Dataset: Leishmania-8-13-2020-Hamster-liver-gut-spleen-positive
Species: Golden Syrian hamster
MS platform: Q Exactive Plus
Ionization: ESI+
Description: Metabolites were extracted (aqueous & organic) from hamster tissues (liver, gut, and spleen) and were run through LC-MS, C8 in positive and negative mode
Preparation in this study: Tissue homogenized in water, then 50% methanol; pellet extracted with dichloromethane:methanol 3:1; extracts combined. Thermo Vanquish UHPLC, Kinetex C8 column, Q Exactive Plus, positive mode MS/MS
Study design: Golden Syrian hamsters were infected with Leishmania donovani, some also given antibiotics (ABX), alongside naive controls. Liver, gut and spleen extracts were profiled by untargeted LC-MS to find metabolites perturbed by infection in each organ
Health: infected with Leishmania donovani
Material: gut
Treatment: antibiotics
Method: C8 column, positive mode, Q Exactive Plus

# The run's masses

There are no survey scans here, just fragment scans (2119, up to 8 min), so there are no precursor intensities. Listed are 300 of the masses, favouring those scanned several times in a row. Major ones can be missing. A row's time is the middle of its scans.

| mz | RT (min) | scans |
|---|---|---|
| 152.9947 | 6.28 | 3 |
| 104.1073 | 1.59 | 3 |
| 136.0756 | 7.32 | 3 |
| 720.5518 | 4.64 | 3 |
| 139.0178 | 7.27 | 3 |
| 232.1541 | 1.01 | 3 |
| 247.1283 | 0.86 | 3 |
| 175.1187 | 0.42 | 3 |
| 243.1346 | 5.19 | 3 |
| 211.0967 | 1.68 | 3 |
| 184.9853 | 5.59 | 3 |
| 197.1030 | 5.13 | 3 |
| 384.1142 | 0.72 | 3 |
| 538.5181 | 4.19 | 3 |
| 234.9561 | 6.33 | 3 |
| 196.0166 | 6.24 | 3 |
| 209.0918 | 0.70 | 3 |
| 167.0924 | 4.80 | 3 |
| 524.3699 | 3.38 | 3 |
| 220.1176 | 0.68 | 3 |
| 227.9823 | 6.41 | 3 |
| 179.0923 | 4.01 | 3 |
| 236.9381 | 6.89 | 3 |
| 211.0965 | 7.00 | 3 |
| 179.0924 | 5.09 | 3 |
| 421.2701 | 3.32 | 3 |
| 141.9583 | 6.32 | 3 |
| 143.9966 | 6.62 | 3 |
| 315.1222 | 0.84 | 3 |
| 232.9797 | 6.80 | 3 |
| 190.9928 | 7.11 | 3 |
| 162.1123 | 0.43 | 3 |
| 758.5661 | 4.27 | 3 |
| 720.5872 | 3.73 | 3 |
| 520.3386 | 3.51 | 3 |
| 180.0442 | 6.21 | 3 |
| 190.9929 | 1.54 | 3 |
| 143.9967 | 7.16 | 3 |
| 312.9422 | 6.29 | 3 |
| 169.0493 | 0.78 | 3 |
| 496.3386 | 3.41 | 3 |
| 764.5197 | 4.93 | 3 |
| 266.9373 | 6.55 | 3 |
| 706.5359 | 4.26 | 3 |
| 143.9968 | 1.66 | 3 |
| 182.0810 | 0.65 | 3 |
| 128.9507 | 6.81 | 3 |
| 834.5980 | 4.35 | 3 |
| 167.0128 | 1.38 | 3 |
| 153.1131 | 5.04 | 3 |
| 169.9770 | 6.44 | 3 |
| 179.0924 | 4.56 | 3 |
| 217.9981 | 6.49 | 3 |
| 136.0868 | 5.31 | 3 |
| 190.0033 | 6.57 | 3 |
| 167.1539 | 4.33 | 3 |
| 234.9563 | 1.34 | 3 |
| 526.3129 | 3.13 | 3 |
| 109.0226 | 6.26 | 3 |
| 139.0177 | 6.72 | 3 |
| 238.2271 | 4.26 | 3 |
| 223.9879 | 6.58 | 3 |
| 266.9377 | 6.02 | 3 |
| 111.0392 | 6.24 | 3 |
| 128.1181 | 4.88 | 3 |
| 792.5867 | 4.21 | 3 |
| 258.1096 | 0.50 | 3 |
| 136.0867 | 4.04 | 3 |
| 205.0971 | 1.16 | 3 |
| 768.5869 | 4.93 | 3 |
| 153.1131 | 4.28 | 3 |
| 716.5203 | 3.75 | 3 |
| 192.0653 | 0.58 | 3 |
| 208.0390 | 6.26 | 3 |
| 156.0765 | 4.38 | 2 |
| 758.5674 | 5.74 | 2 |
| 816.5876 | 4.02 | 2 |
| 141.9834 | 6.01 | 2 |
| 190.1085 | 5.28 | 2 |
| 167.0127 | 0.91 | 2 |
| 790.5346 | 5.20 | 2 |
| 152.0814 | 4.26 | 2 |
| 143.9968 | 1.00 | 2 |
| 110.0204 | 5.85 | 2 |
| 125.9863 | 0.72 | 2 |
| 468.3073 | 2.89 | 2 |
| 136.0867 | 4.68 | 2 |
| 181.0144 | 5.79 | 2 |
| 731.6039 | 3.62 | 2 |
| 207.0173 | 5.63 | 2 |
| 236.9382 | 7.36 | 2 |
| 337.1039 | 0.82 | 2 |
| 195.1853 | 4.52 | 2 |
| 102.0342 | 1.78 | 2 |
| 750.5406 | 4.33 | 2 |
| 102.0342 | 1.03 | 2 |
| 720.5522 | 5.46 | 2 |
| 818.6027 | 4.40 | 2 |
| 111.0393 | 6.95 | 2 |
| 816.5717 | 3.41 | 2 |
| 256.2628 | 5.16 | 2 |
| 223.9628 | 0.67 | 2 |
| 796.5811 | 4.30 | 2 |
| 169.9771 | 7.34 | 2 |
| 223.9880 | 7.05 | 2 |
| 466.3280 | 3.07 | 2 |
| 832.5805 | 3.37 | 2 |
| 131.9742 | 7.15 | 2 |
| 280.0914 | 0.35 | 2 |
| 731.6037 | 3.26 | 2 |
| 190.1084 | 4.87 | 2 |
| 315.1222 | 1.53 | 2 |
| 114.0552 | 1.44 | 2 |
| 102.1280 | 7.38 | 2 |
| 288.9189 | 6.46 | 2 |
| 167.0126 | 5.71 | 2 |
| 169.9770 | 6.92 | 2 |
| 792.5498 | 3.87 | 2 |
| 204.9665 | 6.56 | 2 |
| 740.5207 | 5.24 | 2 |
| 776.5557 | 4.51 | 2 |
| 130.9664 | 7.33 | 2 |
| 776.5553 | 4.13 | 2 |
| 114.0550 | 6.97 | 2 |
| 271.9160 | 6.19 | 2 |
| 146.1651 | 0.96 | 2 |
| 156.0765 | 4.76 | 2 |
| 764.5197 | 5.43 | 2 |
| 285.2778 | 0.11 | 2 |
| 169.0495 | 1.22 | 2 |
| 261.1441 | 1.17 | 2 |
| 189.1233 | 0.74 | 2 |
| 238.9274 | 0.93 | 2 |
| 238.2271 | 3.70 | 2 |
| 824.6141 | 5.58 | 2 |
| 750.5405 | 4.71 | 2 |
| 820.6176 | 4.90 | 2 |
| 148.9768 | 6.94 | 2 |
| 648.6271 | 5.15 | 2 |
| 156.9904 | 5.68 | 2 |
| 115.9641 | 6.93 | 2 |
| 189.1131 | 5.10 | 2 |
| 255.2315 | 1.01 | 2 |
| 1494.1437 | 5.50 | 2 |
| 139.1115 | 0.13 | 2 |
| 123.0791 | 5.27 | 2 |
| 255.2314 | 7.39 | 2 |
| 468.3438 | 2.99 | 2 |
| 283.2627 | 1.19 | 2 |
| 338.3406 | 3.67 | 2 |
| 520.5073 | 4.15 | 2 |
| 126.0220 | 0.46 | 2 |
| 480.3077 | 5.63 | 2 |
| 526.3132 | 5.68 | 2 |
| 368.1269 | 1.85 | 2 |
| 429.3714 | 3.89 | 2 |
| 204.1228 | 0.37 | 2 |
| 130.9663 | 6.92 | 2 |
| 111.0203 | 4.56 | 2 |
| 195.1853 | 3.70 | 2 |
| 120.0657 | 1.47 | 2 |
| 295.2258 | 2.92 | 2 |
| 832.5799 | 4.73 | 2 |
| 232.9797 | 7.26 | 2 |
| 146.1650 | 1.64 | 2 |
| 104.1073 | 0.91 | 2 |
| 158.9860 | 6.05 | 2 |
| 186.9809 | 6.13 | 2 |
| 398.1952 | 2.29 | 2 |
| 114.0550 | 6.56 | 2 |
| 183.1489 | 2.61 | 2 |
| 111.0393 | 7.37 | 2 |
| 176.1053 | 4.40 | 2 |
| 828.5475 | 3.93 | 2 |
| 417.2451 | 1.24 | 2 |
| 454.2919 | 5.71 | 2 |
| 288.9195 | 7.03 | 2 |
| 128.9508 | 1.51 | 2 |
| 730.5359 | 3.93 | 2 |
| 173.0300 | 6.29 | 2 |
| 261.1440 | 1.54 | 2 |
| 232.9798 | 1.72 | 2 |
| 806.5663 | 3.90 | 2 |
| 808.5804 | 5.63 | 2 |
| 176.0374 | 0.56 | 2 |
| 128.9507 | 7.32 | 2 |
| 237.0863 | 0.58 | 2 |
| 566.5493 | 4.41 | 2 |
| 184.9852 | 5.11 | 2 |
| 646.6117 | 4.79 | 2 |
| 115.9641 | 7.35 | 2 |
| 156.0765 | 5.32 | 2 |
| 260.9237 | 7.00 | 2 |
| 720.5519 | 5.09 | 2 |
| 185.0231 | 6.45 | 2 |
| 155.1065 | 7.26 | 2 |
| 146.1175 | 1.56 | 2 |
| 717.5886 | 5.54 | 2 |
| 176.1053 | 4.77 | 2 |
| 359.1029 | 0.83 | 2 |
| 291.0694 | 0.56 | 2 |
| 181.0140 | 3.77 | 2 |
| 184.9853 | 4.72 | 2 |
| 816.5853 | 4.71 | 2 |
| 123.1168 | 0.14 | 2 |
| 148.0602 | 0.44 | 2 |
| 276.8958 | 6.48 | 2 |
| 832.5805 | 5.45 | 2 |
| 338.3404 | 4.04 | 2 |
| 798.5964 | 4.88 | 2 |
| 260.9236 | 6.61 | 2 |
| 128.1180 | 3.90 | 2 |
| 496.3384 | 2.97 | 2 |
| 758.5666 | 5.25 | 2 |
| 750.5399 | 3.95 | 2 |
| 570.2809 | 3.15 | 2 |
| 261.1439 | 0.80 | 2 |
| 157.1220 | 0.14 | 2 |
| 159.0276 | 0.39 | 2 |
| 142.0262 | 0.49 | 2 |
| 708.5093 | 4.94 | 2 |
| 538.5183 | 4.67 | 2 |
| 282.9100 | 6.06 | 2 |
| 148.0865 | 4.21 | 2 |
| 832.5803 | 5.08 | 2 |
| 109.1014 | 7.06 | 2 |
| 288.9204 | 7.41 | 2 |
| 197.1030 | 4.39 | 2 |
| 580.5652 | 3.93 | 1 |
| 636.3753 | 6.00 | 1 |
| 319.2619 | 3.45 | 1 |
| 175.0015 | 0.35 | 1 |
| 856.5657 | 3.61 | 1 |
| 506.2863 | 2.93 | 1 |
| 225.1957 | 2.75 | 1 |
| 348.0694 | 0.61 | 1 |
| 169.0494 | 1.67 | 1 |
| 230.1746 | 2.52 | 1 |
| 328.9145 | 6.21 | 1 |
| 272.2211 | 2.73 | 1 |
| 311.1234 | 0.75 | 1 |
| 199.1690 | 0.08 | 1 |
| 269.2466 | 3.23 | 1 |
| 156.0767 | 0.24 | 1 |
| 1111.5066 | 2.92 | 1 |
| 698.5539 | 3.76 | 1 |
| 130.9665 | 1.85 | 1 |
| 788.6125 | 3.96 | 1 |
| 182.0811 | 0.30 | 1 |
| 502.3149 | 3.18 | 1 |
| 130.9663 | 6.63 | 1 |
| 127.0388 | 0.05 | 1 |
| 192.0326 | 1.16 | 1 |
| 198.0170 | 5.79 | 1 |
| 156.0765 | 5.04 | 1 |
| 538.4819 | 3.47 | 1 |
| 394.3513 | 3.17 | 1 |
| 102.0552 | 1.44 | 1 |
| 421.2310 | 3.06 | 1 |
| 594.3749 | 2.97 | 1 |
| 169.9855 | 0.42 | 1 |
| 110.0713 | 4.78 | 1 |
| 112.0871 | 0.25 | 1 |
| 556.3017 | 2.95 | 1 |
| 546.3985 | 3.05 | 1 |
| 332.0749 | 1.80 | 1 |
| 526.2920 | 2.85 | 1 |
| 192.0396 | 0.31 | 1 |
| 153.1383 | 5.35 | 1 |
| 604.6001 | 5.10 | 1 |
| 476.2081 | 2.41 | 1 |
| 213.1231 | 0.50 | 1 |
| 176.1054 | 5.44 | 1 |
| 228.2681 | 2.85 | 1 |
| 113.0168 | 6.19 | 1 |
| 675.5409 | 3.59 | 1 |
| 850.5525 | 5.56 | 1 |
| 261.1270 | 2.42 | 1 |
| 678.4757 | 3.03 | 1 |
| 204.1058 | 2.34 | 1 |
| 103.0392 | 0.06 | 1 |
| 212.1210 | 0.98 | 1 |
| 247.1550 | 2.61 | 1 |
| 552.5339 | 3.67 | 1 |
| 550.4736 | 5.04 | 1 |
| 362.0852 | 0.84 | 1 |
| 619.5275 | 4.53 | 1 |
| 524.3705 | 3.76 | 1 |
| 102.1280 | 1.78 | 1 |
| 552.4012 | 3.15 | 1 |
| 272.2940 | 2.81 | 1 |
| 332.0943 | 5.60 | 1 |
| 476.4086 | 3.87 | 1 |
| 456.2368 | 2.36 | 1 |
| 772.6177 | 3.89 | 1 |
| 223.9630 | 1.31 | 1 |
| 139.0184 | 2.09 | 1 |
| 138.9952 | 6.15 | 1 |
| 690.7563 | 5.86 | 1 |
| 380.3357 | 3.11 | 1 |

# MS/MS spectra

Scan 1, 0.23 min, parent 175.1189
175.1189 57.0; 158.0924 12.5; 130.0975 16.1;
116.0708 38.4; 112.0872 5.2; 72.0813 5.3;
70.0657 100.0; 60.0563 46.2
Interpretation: Losses: H3N (ammonia) to 158.0924. [M+H]+ of Arginine (C6H14N4O2); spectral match. C(CNC(=N)N)CC(N)C(=O)O. Belongs to Organic acids and derivatives > Carboxylic acids and derivatives.

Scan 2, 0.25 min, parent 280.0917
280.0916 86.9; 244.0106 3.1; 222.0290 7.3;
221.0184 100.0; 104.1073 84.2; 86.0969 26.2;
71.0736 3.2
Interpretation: [M+Na]+ of Glycero-3-phosphocholine (C8H20NO6P); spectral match. C[N+](C)(C)CCOP(=O)([O-])OCC(O)CO. Belongs to Glycerophospholipids.

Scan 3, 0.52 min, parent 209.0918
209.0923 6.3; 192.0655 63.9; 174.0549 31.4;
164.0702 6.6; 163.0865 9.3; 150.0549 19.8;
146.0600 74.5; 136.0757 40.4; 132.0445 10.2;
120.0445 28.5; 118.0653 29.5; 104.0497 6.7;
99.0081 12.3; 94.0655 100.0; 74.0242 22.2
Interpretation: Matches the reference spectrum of Kynurenine. Formula C10H12N2O3, ion [M+H]+, structure Nc1ccccc1C(=O)CC(N)C(=O)O. Regioisomers cannot be ruled out by MS2. Belongs to Organic oxygen compounds > Organooxygen compounds.

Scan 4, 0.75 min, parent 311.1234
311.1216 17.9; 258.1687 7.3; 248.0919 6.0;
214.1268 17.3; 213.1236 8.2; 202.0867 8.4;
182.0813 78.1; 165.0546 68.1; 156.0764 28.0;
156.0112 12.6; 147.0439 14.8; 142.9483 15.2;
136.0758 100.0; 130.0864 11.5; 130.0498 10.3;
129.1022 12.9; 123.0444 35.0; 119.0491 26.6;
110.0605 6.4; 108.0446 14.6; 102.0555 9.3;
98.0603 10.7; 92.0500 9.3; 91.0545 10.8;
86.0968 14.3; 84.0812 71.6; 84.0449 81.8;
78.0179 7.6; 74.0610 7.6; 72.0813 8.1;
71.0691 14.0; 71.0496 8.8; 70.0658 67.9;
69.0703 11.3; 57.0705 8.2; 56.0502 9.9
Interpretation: Assigned ions: 182.0813 C9H12NO3+, 165.0546 C9H9O3+, 136.0758 C8H10NO+, 84.0812 C5H10N+, 84.0449 C4H6NO+, 70.0658 C4H8N+. [M+H]+ of C14H18N2O6: Glutamyltyrosine, NC(CCC(=O)NC(Cc1ccc(O)cc1)C(=O)O)C(=O)O, or an isomer much like it. Confidence 0.91. Likely class: Carboxylic acids and derivatives.
Ranked candidates for C14H18N2O6 [M+H]+:
- 44% Glutamyltyrosine, NC(CCC(=O)NC(Cc1ccc(O)cc1)C(=O)O)C(=O)O
- 6% alpha-Glutamyl-Tyrosine, NC(CCC(=O)O)C(=O)NC(Cc1ccc(O)cc1)C(=O)O
- 50% other

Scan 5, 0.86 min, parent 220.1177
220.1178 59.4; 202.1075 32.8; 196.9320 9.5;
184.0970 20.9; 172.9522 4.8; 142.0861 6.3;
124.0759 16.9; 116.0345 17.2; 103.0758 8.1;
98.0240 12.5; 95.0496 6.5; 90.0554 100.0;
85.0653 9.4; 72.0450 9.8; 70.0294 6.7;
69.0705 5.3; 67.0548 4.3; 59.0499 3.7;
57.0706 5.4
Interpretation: Assigned product ions: 202.1075 C9H16NO4+, 184.0970 C9H14NO3+, 116.0345 C4H6NO3+, 90.0554 C3H8NO2+. [M+H]+ of pantothenic acid (C9H17NO5); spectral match. CC(C)(CO)C(O)C(=O)NCCC(=O)O. Class: Organic oxygen compounds > Organooxygen compounds.

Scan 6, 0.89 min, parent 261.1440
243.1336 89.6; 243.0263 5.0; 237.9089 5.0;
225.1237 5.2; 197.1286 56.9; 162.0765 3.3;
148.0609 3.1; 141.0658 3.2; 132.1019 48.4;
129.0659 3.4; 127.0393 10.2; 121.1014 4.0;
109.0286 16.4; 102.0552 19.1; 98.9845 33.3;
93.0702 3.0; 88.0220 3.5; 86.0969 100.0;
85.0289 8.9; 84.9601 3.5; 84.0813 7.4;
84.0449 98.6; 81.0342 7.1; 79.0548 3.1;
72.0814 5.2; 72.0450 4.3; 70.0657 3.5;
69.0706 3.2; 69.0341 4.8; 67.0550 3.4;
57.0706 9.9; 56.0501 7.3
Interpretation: Precursor loses CH2O2 + H2O to 197.1286, C5H7NO3 to 132.1019. [M+H]+ of C11H20N2O5; a weak lead is Glu-Leu, CC(C)CC(NC(=O)C(N)CCC(=O)O)C(=O)O or something close to it. Confidence 0.52. Likely class: Carboxylic acids and derivatives.
Ranked candidates for C11H20N2O5 [M+H]+:
- 41% Glu-Leu, CC(C)CC(NC(=O)C(N)CCC(=O)O)C(=O)O
- 59% other

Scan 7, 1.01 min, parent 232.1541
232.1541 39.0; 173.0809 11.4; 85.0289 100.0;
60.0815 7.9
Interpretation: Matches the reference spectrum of CAR 4:0: C11H22NO4, ion [M]+. Branching and the place of the chain on the backbone are not determined. Belongs to acylcarnitine.

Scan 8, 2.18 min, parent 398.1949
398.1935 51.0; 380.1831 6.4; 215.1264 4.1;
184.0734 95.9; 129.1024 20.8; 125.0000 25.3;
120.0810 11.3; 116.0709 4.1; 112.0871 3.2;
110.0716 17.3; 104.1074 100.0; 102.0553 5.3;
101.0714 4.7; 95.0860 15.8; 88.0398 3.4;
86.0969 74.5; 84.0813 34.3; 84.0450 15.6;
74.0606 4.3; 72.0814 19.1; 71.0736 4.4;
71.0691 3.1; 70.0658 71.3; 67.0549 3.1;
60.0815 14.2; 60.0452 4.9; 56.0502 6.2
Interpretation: Fragment formulas: 184.0734 C5H15NO4P+, 104.1074 C5H14NO+. Tentatively the lipid LPC 8:1;O (C16H32NO8P, [M+H]+). Confidence 0.58.

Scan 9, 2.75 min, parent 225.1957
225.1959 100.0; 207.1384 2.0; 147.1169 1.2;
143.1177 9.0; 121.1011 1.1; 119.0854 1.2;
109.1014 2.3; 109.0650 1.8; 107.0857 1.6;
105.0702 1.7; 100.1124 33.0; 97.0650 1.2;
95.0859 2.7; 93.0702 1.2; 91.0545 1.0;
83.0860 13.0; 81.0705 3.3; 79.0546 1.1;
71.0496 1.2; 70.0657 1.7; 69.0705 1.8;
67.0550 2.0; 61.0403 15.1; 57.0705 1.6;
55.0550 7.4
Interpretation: Assigned ions: 143.1177 C7H15N2O+, 100.1124 C6H14N+, 83.0860 C6H11+, 55.0550 C4H7+. C13H24N2O, seen as [M+H]+; assigned to Dicyclohexylurea, O=C(NC1CCCCC1)NC1CCCCC1. Confidence 0.96. Likely class: Organic carbonic acids and derivatives.
Ranked candidates for C13H24N2O [M+H]+:
- 96% Dicyclohexylurea, O=C(NC1CCCCC1)NC1CCCCC1
- 4% other

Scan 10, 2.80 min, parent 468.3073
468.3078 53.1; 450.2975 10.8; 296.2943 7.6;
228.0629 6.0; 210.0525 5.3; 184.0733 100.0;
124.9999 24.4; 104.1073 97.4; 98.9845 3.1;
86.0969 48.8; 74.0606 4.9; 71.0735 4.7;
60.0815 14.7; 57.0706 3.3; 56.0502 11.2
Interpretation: Fragments: 184.0733 C5H15NO4P+, 124.9999 C2H6O4P+, 104.1073 C5H14NO+, 86.0969 C5H12N+, 60.0815 C3H10N+, 56.0502 C3H6N+. [M+H]+ of LPC 14:0, C22H46NO7P (rule-based lipid annotation).

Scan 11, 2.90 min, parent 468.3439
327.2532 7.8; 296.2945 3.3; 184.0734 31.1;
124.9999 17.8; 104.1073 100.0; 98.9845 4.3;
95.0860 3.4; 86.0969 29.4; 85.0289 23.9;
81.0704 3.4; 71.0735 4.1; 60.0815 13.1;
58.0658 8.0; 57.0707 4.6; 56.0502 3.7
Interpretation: Fragment formulas: 184.0734 C5H15NO4P+, 124.9999 C2H6O4P+, 104.1073 C5H14NO+, 86.0969 C5H12N+, 85.0289 C4H5O2+, 60.0815 C3H10N+. Probably LPC O-15:0, C23H50NO6P, as [M+H]+. Confidence 0.71.

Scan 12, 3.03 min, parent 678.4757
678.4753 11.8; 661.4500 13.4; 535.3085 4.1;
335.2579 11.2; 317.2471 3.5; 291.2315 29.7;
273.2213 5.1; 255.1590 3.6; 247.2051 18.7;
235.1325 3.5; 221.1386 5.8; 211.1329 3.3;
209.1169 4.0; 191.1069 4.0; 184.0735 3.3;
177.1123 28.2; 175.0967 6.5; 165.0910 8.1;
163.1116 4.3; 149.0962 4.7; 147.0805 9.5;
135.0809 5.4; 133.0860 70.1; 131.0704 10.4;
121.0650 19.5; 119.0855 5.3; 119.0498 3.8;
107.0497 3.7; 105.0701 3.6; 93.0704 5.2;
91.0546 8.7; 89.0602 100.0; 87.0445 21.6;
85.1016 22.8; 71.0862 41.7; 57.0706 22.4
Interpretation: Precursor loses NH3 to 661.4500. Peaks explained: 133.0860 C6H13O3+, 89.0602 C4H9O2+, 71.0862 C5H11+. [M+NH4]+ of C35H64O11; a weak lead is CCCCCCCCCc1ccc(OCCOCCOCCOCCOCCOCCOCCOCCOCCOCCO)cc1 or something close to it. Confidence 0.52.
Ranked candidates for C35H64O11 [M+NH4]+:
- 17% CCCCCCCCCc1ccc(OCCOCCOCCOCCOCCOCCOCCOCCOCCOCCO)cc1
- 14% CCCCCCC(C)(C)c1ccc(OCCOCCOCCOCCOCCOCCOCCOCCOCCOCCO)cc1
- 6% CC(C)CC(C)CC(C)c1ccc(OCCOCCOCCOCCOCCOCCOCCOCCOCCOCCO)cc1
- 63% other

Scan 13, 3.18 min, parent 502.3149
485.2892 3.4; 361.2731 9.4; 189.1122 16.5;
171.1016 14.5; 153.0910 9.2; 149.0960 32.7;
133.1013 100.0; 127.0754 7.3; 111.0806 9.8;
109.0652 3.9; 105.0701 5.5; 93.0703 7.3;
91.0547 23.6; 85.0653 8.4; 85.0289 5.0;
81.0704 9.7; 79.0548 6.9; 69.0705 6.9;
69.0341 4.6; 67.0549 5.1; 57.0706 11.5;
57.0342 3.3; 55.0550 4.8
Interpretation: Assigned product ions: 149.0960 C10H13O+, 133.1013 C10H13+, 91.0547 C7H7+. [M+NH4]+ of C29H40O6, probably CCCc1ccc(C2OC(C(O)CO)C3OC(c4ccc(CCC)cc4)OC(CCC)C3O2)cc1. Confidence 0.80. Likely class: Benzene and substituted derivatives.
Ranked candidates for C29H40O6 [M+NH4]+:
- 80% CCCc1ccc(C2OC(C(O)CO)C3OC(c4ccc(CCC)cc4)OC(CCC)C3O2)cc1
- 20% other

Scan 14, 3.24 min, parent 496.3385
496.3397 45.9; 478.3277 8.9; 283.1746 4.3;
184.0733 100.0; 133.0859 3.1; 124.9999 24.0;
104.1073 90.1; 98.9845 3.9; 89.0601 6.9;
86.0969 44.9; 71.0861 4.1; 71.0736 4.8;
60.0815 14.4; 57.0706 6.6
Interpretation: Fragments are those of a lysophosphatidylcholine. Mass fits LPC 16:0, C24H50NO7P, as [M+H]+.

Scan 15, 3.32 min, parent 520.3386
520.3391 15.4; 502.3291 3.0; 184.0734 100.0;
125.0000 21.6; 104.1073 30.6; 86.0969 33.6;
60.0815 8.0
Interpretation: Assigned product ions: 184.0734 C5H15NO4P+, 86.0969 C5H12N+. LPC 18:2, C26H50NO7P, [M+H]+; lysophosphatidylcholine by its class-specific fragments.

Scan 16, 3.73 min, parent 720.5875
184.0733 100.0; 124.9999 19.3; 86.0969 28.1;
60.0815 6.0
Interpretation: Lipid: PC O-32:0 (C40H82NO7P, [M+H]+).

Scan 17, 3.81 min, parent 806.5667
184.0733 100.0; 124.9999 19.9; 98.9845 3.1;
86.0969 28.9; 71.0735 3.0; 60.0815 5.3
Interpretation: phosphatidylcholine; PC 38:6; C46H80NO8P; [M+H]+. Sum composition; the individual chains are not resolved.

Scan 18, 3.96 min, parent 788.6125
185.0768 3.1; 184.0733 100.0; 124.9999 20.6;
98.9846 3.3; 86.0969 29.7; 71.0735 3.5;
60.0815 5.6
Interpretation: Peaks explained: 184.0733 C5H15NO4P+, 124.9999 C2H6O4P+, 86.0969 C5H12N+. [M+H]+ of PC 36:1, C44H86NO8P (rule-based lipid annotation). Sum composition; the individual chains are not resolved.

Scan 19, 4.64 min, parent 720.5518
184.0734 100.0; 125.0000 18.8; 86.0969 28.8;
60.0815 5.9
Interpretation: Fragments: 184.0734 C5H15NO4P+, 125.0000 C2H6O4P+, 86.0969 C5H12N+, 60.0815 C3H10N+. PC 31:0, C39H78NO8P, [M+H]+; phosphatidylcholine by its class-specific fragments.

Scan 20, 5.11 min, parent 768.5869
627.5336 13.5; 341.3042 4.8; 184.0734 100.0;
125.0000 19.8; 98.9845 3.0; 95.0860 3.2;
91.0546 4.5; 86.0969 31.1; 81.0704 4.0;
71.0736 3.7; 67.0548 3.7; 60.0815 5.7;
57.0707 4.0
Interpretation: Lipid: PC O-36:4 (C44H82NO7P, [M+H]+).

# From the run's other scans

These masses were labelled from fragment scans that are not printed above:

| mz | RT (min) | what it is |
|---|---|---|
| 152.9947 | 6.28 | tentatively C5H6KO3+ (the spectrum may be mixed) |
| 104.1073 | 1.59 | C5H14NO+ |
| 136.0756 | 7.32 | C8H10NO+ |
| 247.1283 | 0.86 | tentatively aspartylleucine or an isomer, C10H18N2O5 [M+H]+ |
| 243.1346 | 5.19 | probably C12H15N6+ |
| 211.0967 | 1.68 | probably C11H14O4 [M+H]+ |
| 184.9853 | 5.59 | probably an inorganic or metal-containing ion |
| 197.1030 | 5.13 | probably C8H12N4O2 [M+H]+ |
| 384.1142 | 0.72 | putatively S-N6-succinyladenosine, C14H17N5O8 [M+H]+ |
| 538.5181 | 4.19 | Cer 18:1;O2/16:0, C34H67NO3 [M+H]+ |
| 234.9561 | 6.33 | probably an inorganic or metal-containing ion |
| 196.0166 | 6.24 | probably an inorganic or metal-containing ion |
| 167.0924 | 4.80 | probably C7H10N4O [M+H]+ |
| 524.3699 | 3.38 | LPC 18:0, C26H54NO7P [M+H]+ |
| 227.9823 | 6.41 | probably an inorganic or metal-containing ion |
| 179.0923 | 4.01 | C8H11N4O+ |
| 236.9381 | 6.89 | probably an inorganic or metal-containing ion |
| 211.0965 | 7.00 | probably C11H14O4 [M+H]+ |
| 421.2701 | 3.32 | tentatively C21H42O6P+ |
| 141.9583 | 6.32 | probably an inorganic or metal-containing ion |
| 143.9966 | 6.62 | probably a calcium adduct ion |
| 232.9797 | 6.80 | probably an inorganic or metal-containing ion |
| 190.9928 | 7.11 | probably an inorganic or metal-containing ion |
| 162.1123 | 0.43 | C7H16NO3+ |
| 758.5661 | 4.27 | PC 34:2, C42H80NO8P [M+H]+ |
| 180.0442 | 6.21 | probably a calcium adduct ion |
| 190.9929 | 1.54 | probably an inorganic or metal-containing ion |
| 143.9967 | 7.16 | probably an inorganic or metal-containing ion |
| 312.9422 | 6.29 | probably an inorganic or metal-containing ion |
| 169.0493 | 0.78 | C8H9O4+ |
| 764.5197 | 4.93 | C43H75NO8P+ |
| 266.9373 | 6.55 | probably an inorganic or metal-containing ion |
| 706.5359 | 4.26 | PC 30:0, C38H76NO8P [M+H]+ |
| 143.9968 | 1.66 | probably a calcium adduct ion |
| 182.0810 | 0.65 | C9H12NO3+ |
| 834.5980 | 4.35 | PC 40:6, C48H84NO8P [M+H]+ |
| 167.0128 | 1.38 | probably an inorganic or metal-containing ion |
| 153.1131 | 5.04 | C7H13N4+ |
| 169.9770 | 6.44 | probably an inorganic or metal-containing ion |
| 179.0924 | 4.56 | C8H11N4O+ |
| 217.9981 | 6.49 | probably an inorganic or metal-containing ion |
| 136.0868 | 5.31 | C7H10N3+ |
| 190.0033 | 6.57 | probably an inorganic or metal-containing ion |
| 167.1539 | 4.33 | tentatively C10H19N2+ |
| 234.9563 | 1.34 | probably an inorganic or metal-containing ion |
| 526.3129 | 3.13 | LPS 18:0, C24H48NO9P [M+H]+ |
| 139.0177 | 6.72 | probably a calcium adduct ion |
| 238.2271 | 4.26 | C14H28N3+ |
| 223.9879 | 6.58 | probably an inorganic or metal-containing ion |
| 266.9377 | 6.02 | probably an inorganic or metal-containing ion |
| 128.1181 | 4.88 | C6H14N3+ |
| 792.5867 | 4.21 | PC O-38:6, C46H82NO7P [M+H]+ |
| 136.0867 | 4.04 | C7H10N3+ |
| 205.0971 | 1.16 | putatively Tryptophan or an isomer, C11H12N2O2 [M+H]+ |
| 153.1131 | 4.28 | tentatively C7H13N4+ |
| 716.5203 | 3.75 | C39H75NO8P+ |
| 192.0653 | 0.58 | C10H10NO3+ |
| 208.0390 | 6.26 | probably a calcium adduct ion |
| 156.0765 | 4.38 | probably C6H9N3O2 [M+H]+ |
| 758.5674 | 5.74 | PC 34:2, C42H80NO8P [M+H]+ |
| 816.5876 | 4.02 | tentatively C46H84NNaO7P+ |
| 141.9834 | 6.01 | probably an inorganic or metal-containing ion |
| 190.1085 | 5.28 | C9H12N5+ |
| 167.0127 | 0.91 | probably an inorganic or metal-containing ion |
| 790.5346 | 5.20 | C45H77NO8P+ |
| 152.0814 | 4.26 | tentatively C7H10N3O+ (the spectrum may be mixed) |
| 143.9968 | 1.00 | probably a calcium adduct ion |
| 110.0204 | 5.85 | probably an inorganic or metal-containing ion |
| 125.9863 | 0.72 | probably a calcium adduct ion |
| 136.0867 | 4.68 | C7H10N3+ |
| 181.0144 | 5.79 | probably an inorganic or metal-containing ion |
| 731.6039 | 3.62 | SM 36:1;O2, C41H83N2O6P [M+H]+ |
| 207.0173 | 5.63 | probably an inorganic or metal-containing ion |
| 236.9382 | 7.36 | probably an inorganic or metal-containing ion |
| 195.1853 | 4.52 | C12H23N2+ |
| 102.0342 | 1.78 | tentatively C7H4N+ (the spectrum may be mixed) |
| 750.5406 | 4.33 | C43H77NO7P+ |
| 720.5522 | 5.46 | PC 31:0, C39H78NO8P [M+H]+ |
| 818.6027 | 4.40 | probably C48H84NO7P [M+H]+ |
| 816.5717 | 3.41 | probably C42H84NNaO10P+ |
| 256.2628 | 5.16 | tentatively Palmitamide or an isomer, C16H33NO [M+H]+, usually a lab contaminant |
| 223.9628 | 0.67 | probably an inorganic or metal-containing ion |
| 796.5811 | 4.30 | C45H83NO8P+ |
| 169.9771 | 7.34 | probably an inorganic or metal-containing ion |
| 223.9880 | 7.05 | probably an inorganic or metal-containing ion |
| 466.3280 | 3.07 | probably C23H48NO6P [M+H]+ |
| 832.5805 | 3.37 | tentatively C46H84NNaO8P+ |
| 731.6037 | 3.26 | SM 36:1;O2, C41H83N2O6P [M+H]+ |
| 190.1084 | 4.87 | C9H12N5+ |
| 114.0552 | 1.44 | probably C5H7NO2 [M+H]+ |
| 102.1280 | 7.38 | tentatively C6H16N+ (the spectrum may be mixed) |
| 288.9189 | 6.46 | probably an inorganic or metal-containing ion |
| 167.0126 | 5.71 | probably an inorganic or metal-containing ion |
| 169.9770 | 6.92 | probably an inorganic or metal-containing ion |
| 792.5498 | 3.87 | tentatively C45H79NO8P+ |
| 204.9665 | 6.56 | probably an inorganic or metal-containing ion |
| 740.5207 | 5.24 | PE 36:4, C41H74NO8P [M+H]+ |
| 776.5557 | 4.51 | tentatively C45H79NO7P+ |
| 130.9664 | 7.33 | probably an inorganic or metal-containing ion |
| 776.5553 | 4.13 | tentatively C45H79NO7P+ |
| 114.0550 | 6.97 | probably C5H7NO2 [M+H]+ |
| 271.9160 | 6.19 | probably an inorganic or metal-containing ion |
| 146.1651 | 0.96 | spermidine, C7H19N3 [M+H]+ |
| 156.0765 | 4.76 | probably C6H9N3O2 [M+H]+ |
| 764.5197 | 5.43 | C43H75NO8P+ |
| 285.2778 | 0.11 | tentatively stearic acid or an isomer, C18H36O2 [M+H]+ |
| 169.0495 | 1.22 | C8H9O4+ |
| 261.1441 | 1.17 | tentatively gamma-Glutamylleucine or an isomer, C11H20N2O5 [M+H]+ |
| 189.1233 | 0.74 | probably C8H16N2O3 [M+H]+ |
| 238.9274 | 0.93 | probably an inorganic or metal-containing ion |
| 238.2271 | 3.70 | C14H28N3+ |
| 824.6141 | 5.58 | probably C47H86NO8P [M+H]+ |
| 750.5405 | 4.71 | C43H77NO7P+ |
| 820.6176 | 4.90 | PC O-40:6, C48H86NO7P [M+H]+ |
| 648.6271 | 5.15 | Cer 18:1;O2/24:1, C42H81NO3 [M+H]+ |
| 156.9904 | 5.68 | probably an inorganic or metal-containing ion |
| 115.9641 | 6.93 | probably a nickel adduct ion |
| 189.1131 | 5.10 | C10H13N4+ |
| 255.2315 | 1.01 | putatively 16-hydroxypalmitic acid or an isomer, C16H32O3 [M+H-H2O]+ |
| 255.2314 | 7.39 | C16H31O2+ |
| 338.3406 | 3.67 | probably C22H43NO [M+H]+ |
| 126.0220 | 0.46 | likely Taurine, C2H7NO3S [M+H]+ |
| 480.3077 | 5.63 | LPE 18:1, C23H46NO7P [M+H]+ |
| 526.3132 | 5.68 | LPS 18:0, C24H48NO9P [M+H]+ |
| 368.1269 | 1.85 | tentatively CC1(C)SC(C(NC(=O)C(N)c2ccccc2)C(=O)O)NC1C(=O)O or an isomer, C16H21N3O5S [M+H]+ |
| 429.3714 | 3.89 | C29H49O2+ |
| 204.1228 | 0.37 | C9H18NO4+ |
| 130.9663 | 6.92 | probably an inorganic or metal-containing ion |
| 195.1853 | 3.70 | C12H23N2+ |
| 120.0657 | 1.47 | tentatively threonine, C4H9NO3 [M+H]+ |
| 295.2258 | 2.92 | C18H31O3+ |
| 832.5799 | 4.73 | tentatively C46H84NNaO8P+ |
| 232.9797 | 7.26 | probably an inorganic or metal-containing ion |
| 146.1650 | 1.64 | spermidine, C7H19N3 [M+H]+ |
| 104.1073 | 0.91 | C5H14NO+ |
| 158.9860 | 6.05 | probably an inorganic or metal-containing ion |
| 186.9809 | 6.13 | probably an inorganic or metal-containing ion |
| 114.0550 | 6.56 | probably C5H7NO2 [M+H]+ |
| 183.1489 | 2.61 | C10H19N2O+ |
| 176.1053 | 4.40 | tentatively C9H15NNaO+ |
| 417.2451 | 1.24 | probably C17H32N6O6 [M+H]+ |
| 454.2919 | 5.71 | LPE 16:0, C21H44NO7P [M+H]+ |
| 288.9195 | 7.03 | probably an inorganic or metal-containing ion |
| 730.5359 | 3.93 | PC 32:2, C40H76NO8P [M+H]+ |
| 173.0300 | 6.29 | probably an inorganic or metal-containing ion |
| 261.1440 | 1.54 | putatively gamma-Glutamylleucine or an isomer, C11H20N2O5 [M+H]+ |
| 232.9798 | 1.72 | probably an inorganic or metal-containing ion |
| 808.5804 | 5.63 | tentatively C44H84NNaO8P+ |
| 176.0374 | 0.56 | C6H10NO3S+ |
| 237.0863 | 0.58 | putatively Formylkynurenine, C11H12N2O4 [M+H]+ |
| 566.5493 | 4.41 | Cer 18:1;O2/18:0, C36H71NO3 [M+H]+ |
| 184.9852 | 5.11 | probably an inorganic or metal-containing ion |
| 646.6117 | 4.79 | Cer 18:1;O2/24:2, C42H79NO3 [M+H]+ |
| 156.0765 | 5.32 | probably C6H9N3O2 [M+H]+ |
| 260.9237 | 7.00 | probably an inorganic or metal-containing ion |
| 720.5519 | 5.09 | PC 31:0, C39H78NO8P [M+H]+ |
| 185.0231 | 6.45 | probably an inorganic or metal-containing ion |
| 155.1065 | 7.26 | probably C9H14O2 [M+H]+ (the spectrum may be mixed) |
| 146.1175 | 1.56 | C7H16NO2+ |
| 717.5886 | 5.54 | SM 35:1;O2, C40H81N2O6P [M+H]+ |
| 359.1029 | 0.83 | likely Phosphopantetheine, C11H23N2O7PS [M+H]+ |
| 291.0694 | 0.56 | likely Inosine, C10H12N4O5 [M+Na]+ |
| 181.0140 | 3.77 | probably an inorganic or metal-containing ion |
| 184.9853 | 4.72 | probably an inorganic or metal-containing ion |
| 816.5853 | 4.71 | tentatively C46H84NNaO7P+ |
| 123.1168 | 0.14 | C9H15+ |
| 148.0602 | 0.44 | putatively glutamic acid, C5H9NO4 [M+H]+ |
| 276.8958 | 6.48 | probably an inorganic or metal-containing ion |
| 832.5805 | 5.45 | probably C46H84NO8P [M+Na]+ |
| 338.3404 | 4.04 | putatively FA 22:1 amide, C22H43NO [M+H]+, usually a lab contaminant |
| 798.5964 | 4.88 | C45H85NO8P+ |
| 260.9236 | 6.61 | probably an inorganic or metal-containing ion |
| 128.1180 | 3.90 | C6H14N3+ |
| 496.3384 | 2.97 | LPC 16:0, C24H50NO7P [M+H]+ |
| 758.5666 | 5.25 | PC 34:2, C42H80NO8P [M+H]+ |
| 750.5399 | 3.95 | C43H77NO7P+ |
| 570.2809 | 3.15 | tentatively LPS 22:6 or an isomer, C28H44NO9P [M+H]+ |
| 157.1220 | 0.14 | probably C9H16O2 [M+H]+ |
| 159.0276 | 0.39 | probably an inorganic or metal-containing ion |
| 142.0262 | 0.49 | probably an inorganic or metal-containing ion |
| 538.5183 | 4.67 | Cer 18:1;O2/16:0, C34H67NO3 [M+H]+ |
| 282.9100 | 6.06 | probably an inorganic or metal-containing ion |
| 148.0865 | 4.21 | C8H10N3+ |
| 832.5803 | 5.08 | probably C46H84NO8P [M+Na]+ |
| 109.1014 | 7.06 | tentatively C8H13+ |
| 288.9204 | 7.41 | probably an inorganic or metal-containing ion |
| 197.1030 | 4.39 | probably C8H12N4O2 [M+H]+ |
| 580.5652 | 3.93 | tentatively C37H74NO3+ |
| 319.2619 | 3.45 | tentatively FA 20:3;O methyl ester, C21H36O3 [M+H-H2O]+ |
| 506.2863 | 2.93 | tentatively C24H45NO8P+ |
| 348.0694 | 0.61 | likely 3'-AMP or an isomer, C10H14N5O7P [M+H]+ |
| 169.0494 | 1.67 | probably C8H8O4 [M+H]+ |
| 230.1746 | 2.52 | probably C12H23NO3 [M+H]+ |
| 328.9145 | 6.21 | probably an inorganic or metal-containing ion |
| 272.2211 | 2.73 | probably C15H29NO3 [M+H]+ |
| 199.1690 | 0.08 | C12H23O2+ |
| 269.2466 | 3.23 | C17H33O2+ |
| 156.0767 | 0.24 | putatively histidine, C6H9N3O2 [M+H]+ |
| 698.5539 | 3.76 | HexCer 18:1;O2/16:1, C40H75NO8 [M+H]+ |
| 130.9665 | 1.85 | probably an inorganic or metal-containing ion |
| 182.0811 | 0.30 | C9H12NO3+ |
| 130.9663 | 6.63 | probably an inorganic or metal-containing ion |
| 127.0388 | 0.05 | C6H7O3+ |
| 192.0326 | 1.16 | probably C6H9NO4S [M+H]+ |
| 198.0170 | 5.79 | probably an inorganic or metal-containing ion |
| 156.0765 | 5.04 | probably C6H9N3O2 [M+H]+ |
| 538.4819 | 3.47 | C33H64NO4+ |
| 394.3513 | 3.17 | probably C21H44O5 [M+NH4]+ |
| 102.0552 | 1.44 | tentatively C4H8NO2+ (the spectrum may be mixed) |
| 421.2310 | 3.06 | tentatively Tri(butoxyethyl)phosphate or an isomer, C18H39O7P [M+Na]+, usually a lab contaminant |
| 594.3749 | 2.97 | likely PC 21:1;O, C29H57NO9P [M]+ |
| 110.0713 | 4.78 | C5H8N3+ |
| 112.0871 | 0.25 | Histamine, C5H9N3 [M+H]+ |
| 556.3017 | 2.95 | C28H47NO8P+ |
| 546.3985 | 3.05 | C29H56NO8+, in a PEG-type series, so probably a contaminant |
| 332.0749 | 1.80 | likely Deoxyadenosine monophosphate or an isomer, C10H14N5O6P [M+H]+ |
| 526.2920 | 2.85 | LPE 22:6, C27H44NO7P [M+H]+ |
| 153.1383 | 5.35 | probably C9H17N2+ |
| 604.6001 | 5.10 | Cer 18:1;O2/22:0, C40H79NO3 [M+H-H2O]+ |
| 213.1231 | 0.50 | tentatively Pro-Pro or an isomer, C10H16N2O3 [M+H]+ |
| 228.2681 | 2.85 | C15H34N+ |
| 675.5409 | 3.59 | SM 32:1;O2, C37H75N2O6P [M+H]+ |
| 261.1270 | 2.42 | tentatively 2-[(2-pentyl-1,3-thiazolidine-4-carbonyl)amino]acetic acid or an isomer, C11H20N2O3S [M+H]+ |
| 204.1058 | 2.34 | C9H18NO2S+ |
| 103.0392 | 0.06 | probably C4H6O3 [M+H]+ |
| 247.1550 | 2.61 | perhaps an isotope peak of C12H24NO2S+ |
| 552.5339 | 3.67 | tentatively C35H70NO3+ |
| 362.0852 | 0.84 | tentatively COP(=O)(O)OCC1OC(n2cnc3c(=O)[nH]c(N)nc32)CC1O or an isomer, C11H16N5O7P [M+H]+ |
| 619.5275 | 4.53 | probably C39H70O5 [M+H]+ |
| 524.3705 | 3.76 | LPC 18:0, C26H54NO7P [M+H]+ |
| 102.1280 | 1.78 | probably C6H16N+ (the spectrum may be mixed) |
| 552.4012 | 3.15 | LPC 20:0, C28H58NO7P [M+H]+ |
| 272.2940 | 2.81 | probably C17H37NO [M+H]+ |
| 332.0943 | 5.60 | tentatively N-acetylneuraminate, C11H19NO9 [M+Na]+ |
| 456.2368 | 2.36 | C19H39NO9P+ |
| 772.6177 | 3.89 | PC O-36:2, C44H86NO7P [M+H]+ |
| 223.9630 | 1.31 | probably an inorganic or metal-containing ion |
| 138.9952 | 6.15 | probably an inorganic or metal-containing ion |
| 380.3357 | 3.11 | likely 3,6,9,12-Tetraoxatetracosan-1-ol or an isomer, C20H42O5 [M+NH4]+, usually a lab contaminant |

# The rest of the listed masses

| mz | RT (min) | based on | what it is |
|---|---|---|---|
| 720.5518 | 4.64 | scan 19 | PC 31:0, C39H78NO8P [M+H]+ |
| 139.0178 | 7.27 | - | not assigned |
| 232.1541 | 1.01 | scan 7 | putatively CAR 4:0, C11H22NO4 [M]+ |
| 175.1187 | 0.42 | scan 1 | putatively Arginine, C6H14N4O2 [M+H]+ |
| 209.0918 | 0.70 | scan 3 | putatively Kynurenine, C10H12N2O3 [M+H]+ |
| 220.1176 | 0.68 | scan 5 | putatively pantothenic acid, C9H17NO5 [M+H]+ |
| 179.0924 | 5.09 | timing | probably [M+H-H2O]+ of the molecule that gives 197.1030 (C8H12N4O2) |
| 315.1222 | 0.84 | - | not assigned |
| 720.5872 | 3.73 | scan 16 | PC O-32:0, C40H82NO7P [M+H]+ |
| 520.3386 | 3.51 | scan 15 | LPC 18:2, C26H50NO7P [M+H]+ |
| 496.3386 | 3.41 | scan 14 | LPC 16:0, C24H50NO7P [M+H]+ |
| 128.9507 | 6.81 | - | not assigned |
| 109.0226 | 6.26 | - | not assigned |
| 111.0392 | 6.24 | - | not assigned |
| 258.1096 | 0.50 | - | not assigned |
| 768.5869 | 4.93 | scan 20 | PC O-36:4, C44H82NO7P [M+H]+ |
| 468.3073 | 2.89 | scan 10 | LPC 14:0, C22H46NO7P [M+H]+ |
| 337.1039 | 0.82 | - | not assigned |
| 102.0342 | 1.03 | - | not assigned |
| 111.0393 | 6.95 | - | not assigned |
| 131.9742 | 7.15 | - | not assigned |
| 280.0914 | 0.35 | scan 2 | putatively Glycero-3-phosphocholine, C8H20NO6P [M+Na]+ |
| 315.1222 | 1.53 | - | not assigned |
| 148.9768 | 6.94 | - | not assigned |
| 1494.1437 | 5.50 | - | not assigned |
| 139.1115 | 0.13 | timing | probably [M+H-H2O]+ of the molecule that gives 157.1220 (C9H16O2) |
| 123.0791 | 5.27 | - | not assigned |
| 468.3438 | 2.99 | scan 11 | likely LPC O-15:0, C23H50NO6P [M+H]+ |
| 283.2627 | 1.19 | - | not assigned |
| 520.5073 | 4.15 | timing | probably [M+H-H2O]+ of the molecule that gives 538.5181 (Cer 18:1;O2/16:0) |
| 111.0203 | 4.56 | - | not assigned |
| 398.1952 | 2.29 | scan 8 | tentatively LPC 8:1;O, C16H32NO8P [M+H]+ |
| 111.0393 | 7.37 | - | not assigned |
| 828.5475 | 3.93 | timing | probably [M+Na]+ of the molecule that gives 806.5663 (PC 38:6) |
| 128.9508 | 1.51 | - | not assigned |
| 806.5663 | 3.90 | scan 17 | PC 38:6, C46H80NO8P [M+H]+ |
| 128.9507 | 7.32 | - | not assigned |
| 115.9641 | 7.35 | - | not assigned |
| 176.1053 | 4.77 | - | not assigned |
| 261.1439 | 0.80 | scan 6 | tentatively Glu-Leu or an isomer, C11H20N2O5 [M+H]+ |
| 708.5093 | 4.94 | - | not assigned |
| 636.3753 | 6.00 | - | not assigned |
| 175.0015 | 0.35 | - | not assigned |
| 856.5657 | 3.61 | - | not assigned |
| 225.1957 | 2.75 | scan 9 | Dicyclohexylurea, C13H24N2O [M+H]+, usually a lab contaminant |
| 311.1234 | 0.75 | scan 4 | Glutamyltyrosine or an isomer, C14H18N2O6 [M+H]+ |
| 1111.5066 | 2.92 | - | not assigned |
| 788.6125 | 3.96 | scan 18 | PC 36:1, C44H86NO8P [M+H]+ |
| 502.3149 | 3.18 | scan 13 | likely CCCc1ccc(C2OC(C(O)CO)C3OC(c4ccc(CCC)cc4)OC(CCC)C3O2)cc1, C29H40O6 [M+NH4]+ |
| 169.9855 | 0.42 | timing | probably [M+2Na-H]+ of the molecule that gives 126.0220 (likely Taurine) |
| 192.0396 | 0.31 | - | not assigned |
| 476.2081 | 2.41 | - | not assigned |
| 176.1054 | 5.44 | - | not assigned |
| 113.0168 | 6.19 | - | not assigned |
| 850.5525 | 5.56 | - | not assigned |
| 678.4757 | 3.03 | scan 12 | tentatively CCCCCCCCCc1ccc(OCCOCCOCCOCCOCCOCCOCCOCCOCCOCCO)cc1 or an isomer, C35H64O11 [M+NH4]+, usually a lab contaminant |
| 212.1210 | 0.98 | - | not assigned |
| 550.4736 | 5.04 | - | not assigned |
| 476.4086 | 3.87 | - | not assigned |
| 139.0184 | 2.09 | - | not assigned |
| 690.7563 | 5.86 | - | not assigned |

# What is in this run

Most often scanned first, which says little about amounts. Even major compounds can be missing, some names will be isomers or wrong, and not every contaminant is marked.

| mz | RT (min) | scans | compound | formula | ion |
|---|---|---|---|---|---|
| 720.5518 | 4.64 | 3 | PC 31:0 | C39H78NO8P | [M+H]+ |
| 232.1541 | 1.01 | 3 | putatively CAR 4:0 | C11H22NO4 | [M]+ |
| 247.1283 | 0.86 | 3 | tentatively aspartylleucine or an isomer | C10H18N2O5 | [M+H]+ |
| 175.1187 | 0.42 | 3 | putatively Arginine | C6H14N4O2 | [M+H]+ |
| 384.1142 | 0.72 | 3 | putatively S-N6-succinyladenosine | C14H17N5O8 | [M+H]+ |
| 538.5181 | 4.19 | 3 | Cer 18:1;O2/16:0 | C34H67NO3 | [M+H]+ |
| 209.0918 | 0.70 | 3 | putatively Kynurenine | C10H12N2O3 | [M+H]+ |
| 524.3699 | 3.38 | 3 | LPC 18:0 | C26H54NO7P | [M+H]+ |
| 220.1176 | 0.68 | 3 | putatively pantothenic acid | C9H17NO5 | [M+H]+ |
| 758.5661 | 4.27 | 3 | PC 34:2 | C42H80NO8P | [M+H]+ |
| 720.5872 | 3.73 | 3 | PC O-32:0 | C40H82NO7P | [M+H]+ |
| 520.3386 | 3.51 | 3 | LPC 18:2 | C26H50NO7P | [M+H]+ |
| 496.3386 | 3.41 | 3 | LPC 16:0 | C24H50NO7P | [M+H]+ |
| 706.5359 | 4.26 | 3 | PC 30:0 | C38H76NO8P | [M+H]+ |
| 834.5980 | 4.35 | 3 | PC 40:6 | C48H84NO8P | [M+H]+ |
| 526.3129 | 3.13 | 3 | LPS 18:0 | C24H48NO9P | [M+H]+ |
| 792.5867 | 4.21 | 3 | PC O-38:6 | C46H82NO7P | [M+H]+ |
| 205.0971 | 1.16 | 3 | putatively Tryptophan or an isomer | C11H12N2O2 | [M+H]+ |
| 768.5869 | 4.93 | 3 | PC O-36:4 | C44H82NO7P | [M+H]+ |
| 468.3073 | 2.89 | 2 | LPC 14:0 | C22H46NO7P | [M+H]+ |
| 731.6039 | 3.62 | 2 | SM 36:1;O2 | C41H83N2O6P | [M+H]+ |
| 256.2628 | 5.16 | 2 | tentatively Palmitamide or an isomer, usually a lab contaminant | C16H33NO | [M+H]+ |
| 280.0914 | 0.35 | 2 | putatively Glycero-3-phosphocholine | C8H20NO6P | [M+Na]+ |
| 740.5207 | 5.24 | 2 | PE 36:4 | C41H74NO8P | [M+H]+ |
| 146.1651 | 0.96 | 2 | spermidine | C7H19N3 | [M+H]+ |
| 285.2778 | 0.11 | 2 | tentatively stearic acid or an isomer | C18H36O2 | [M+H]+ |
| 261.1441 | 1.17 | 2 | tentatively gamma-Glutamylleucine or an isomer | C11H20N2O5 | [M+H]+ |
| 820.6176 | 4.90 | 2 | PC O-40:6 | C48H86NO7P | [M+H]+ |
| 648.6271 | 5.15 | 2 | Cer 18:1;O2/24:1 | C42H81NO3 | [M+H]+ |
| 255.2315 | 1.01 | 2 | putatively 16-hydroxypalmitic acid or an isomer | C16H32O3 | [M+H-H2O]+ |
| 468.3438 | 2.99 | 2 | likely LPC O-15:0 | C23H50NO6P | [M+H]+ |
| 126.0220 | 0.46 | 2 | likely Taurine | C2H7NO3S | [M+H]+ |
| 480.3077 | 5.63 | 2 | LPE 18:1 | C23H46NO7P | [M+H]+ |
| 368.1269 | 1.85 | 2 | tentatively CC1(C)SC(C(NC(=O)C(N)c2ccccc2)C(=O)O)NC1C(=O)O or an isomer | C16H21N3O5S | [M+H]+ |
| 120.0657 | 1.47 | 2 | tentatively threonine | C4H9NO3 | [M+H]+ |
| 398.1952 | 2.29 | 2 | tentatively LPC 8:1;O | C16H32NO8P | [M+H]+ |
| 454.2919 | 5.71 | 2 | LPE 16:0 | C21H44NO7P | [M+H]+ |
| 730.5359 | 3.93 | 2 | PC 32:2 | C40H76NO8P | [M+H]+ |
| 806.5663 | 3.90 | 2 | PC 38:6 | C46H80NO8P | [M+H]+ |
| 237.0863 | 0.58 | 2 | putatively Formylkynurenine | C11H12N2O4 | [M+H]+ |
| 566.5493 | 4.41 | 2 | Cer 18:1;O2/18:0 | C36H71NO3 | [M+H]+ |
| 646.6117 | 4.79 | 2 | Cer 18:1;O2/24:2 | C42H79NO3 | [M+H]+ |
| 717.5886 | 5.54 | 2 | SM 35:1;O2 | C40H81N2O6P | [M+H]+ |
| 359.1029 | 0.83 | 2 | likely Phosphopantetheine | C11H23N2O7PS | [M+H]+ |
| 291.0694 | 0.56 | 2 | likely Inosine | C10H12N4O5 | [M+Na]+ |
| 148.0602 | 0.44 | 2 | putatively glutamic acid | C5H9NO4 | [M+H]+ |
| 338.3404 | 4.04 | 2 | putatively FA 22:1 amide, usually a lab contaminant | C22H43NO | [M+H]+ |
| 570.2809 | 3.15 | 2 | tentatively LPS 22:6 or an isomer | C28H44NO9P | [M+H]+ |
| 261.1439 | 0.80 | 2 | tentatively Glu-Leu or an isomer | C11H20N2O5 | [M+H]+ |
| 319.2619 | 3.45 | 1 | tentatively FA 20:3;O methyl ester | C21H36O3 | [M+H-H2O]+ |
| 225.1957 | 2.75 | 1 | Dicyclohexylurea, usually a lab contaminant | C13H24N2O | [M+H]+ |
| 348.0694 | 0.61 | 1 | likely 3'-AMP or an isomer | C10H14N5O7P | [M+H]+ |
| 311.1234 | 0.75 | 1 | Glutamyltyrosine or an isomer | C14H18N2O6 | [M+H]+ |
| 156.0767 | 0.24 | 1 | putatively histidine | C6H9N3O2 | [M+H]+ |
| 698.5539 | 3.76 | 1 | HexCer 18:1;O2/16:1 | C40H75NO8 | [M+H]+ |
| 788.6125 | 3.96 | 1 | PC 36:1 | C44H86NO8P | [M+H]+ |
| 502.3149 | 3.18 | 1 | likely CCCc1ccc(C2OC(C(O)CO)C3OC(c4ccc(CCC)cc4)OC(CCC)C3O2)cc1 | C29H40O6 | [M+NH4]+ |
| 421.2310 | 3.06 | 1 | tentatively Tri(butoxyethyl)phosphate or an isomer, usually a lab contaminant | C18H39O7P | [M+Na]+ |
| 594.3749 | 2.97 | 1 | likely PC 21:1;O | C29H57NO9P | [M]+ |
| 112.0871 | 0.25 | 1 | Histamine | C5H9N3 | [M+H]+ |
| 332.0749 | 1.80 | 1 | likely Deoxyadenosine monophosphate or an isomer | C10H14N5O6P | [M+H]+ |
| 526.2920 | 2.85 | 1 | LPE 22:6 | C27H44NO7P | [M+H]+ |
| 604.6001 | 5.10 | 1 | Cer 18:1;O2/22:0 | C40H79NO3 | [M+H-H2O]+ |
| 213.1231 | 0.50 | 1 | tentatively Pro-Pro or an isomer | C10H16N2O3 | [M+H]+ |
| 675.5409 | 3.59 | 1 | SM 32:1;O2 | C37H75N2O6P | [M+H]+ |
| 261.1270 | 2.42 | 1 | tentatively 2-[(2-pentyl-1,3-thiazolidine-4-carbonyl)amino]acetic acid or an isomer | C11H20N2O3S | [M+H]+ |
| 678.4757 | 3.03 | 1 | tentatively CCCCCCCCCc1ccc(OCCOCCOCCOCCOCCOCCOCCOCCOCCOCCO)cc1 or an isomer, usually a lab contaminant | C35H64O11 | [M+NH4]+ |
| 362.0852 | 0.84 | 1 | tentatively COP(=O)(O)OCC1OC(n2cnc3c(=O)[nH]c(N)nc32)CC1O or an isomer | C11H16N5O7P | [M+H]+ |
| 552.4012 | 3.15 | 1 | LPC 20:0 | C28H58NO7P | [M+H]+ |
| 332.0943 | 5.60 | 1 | tentatively N-acetylneuraminate | C11H19NO9 | [M+Na]+ |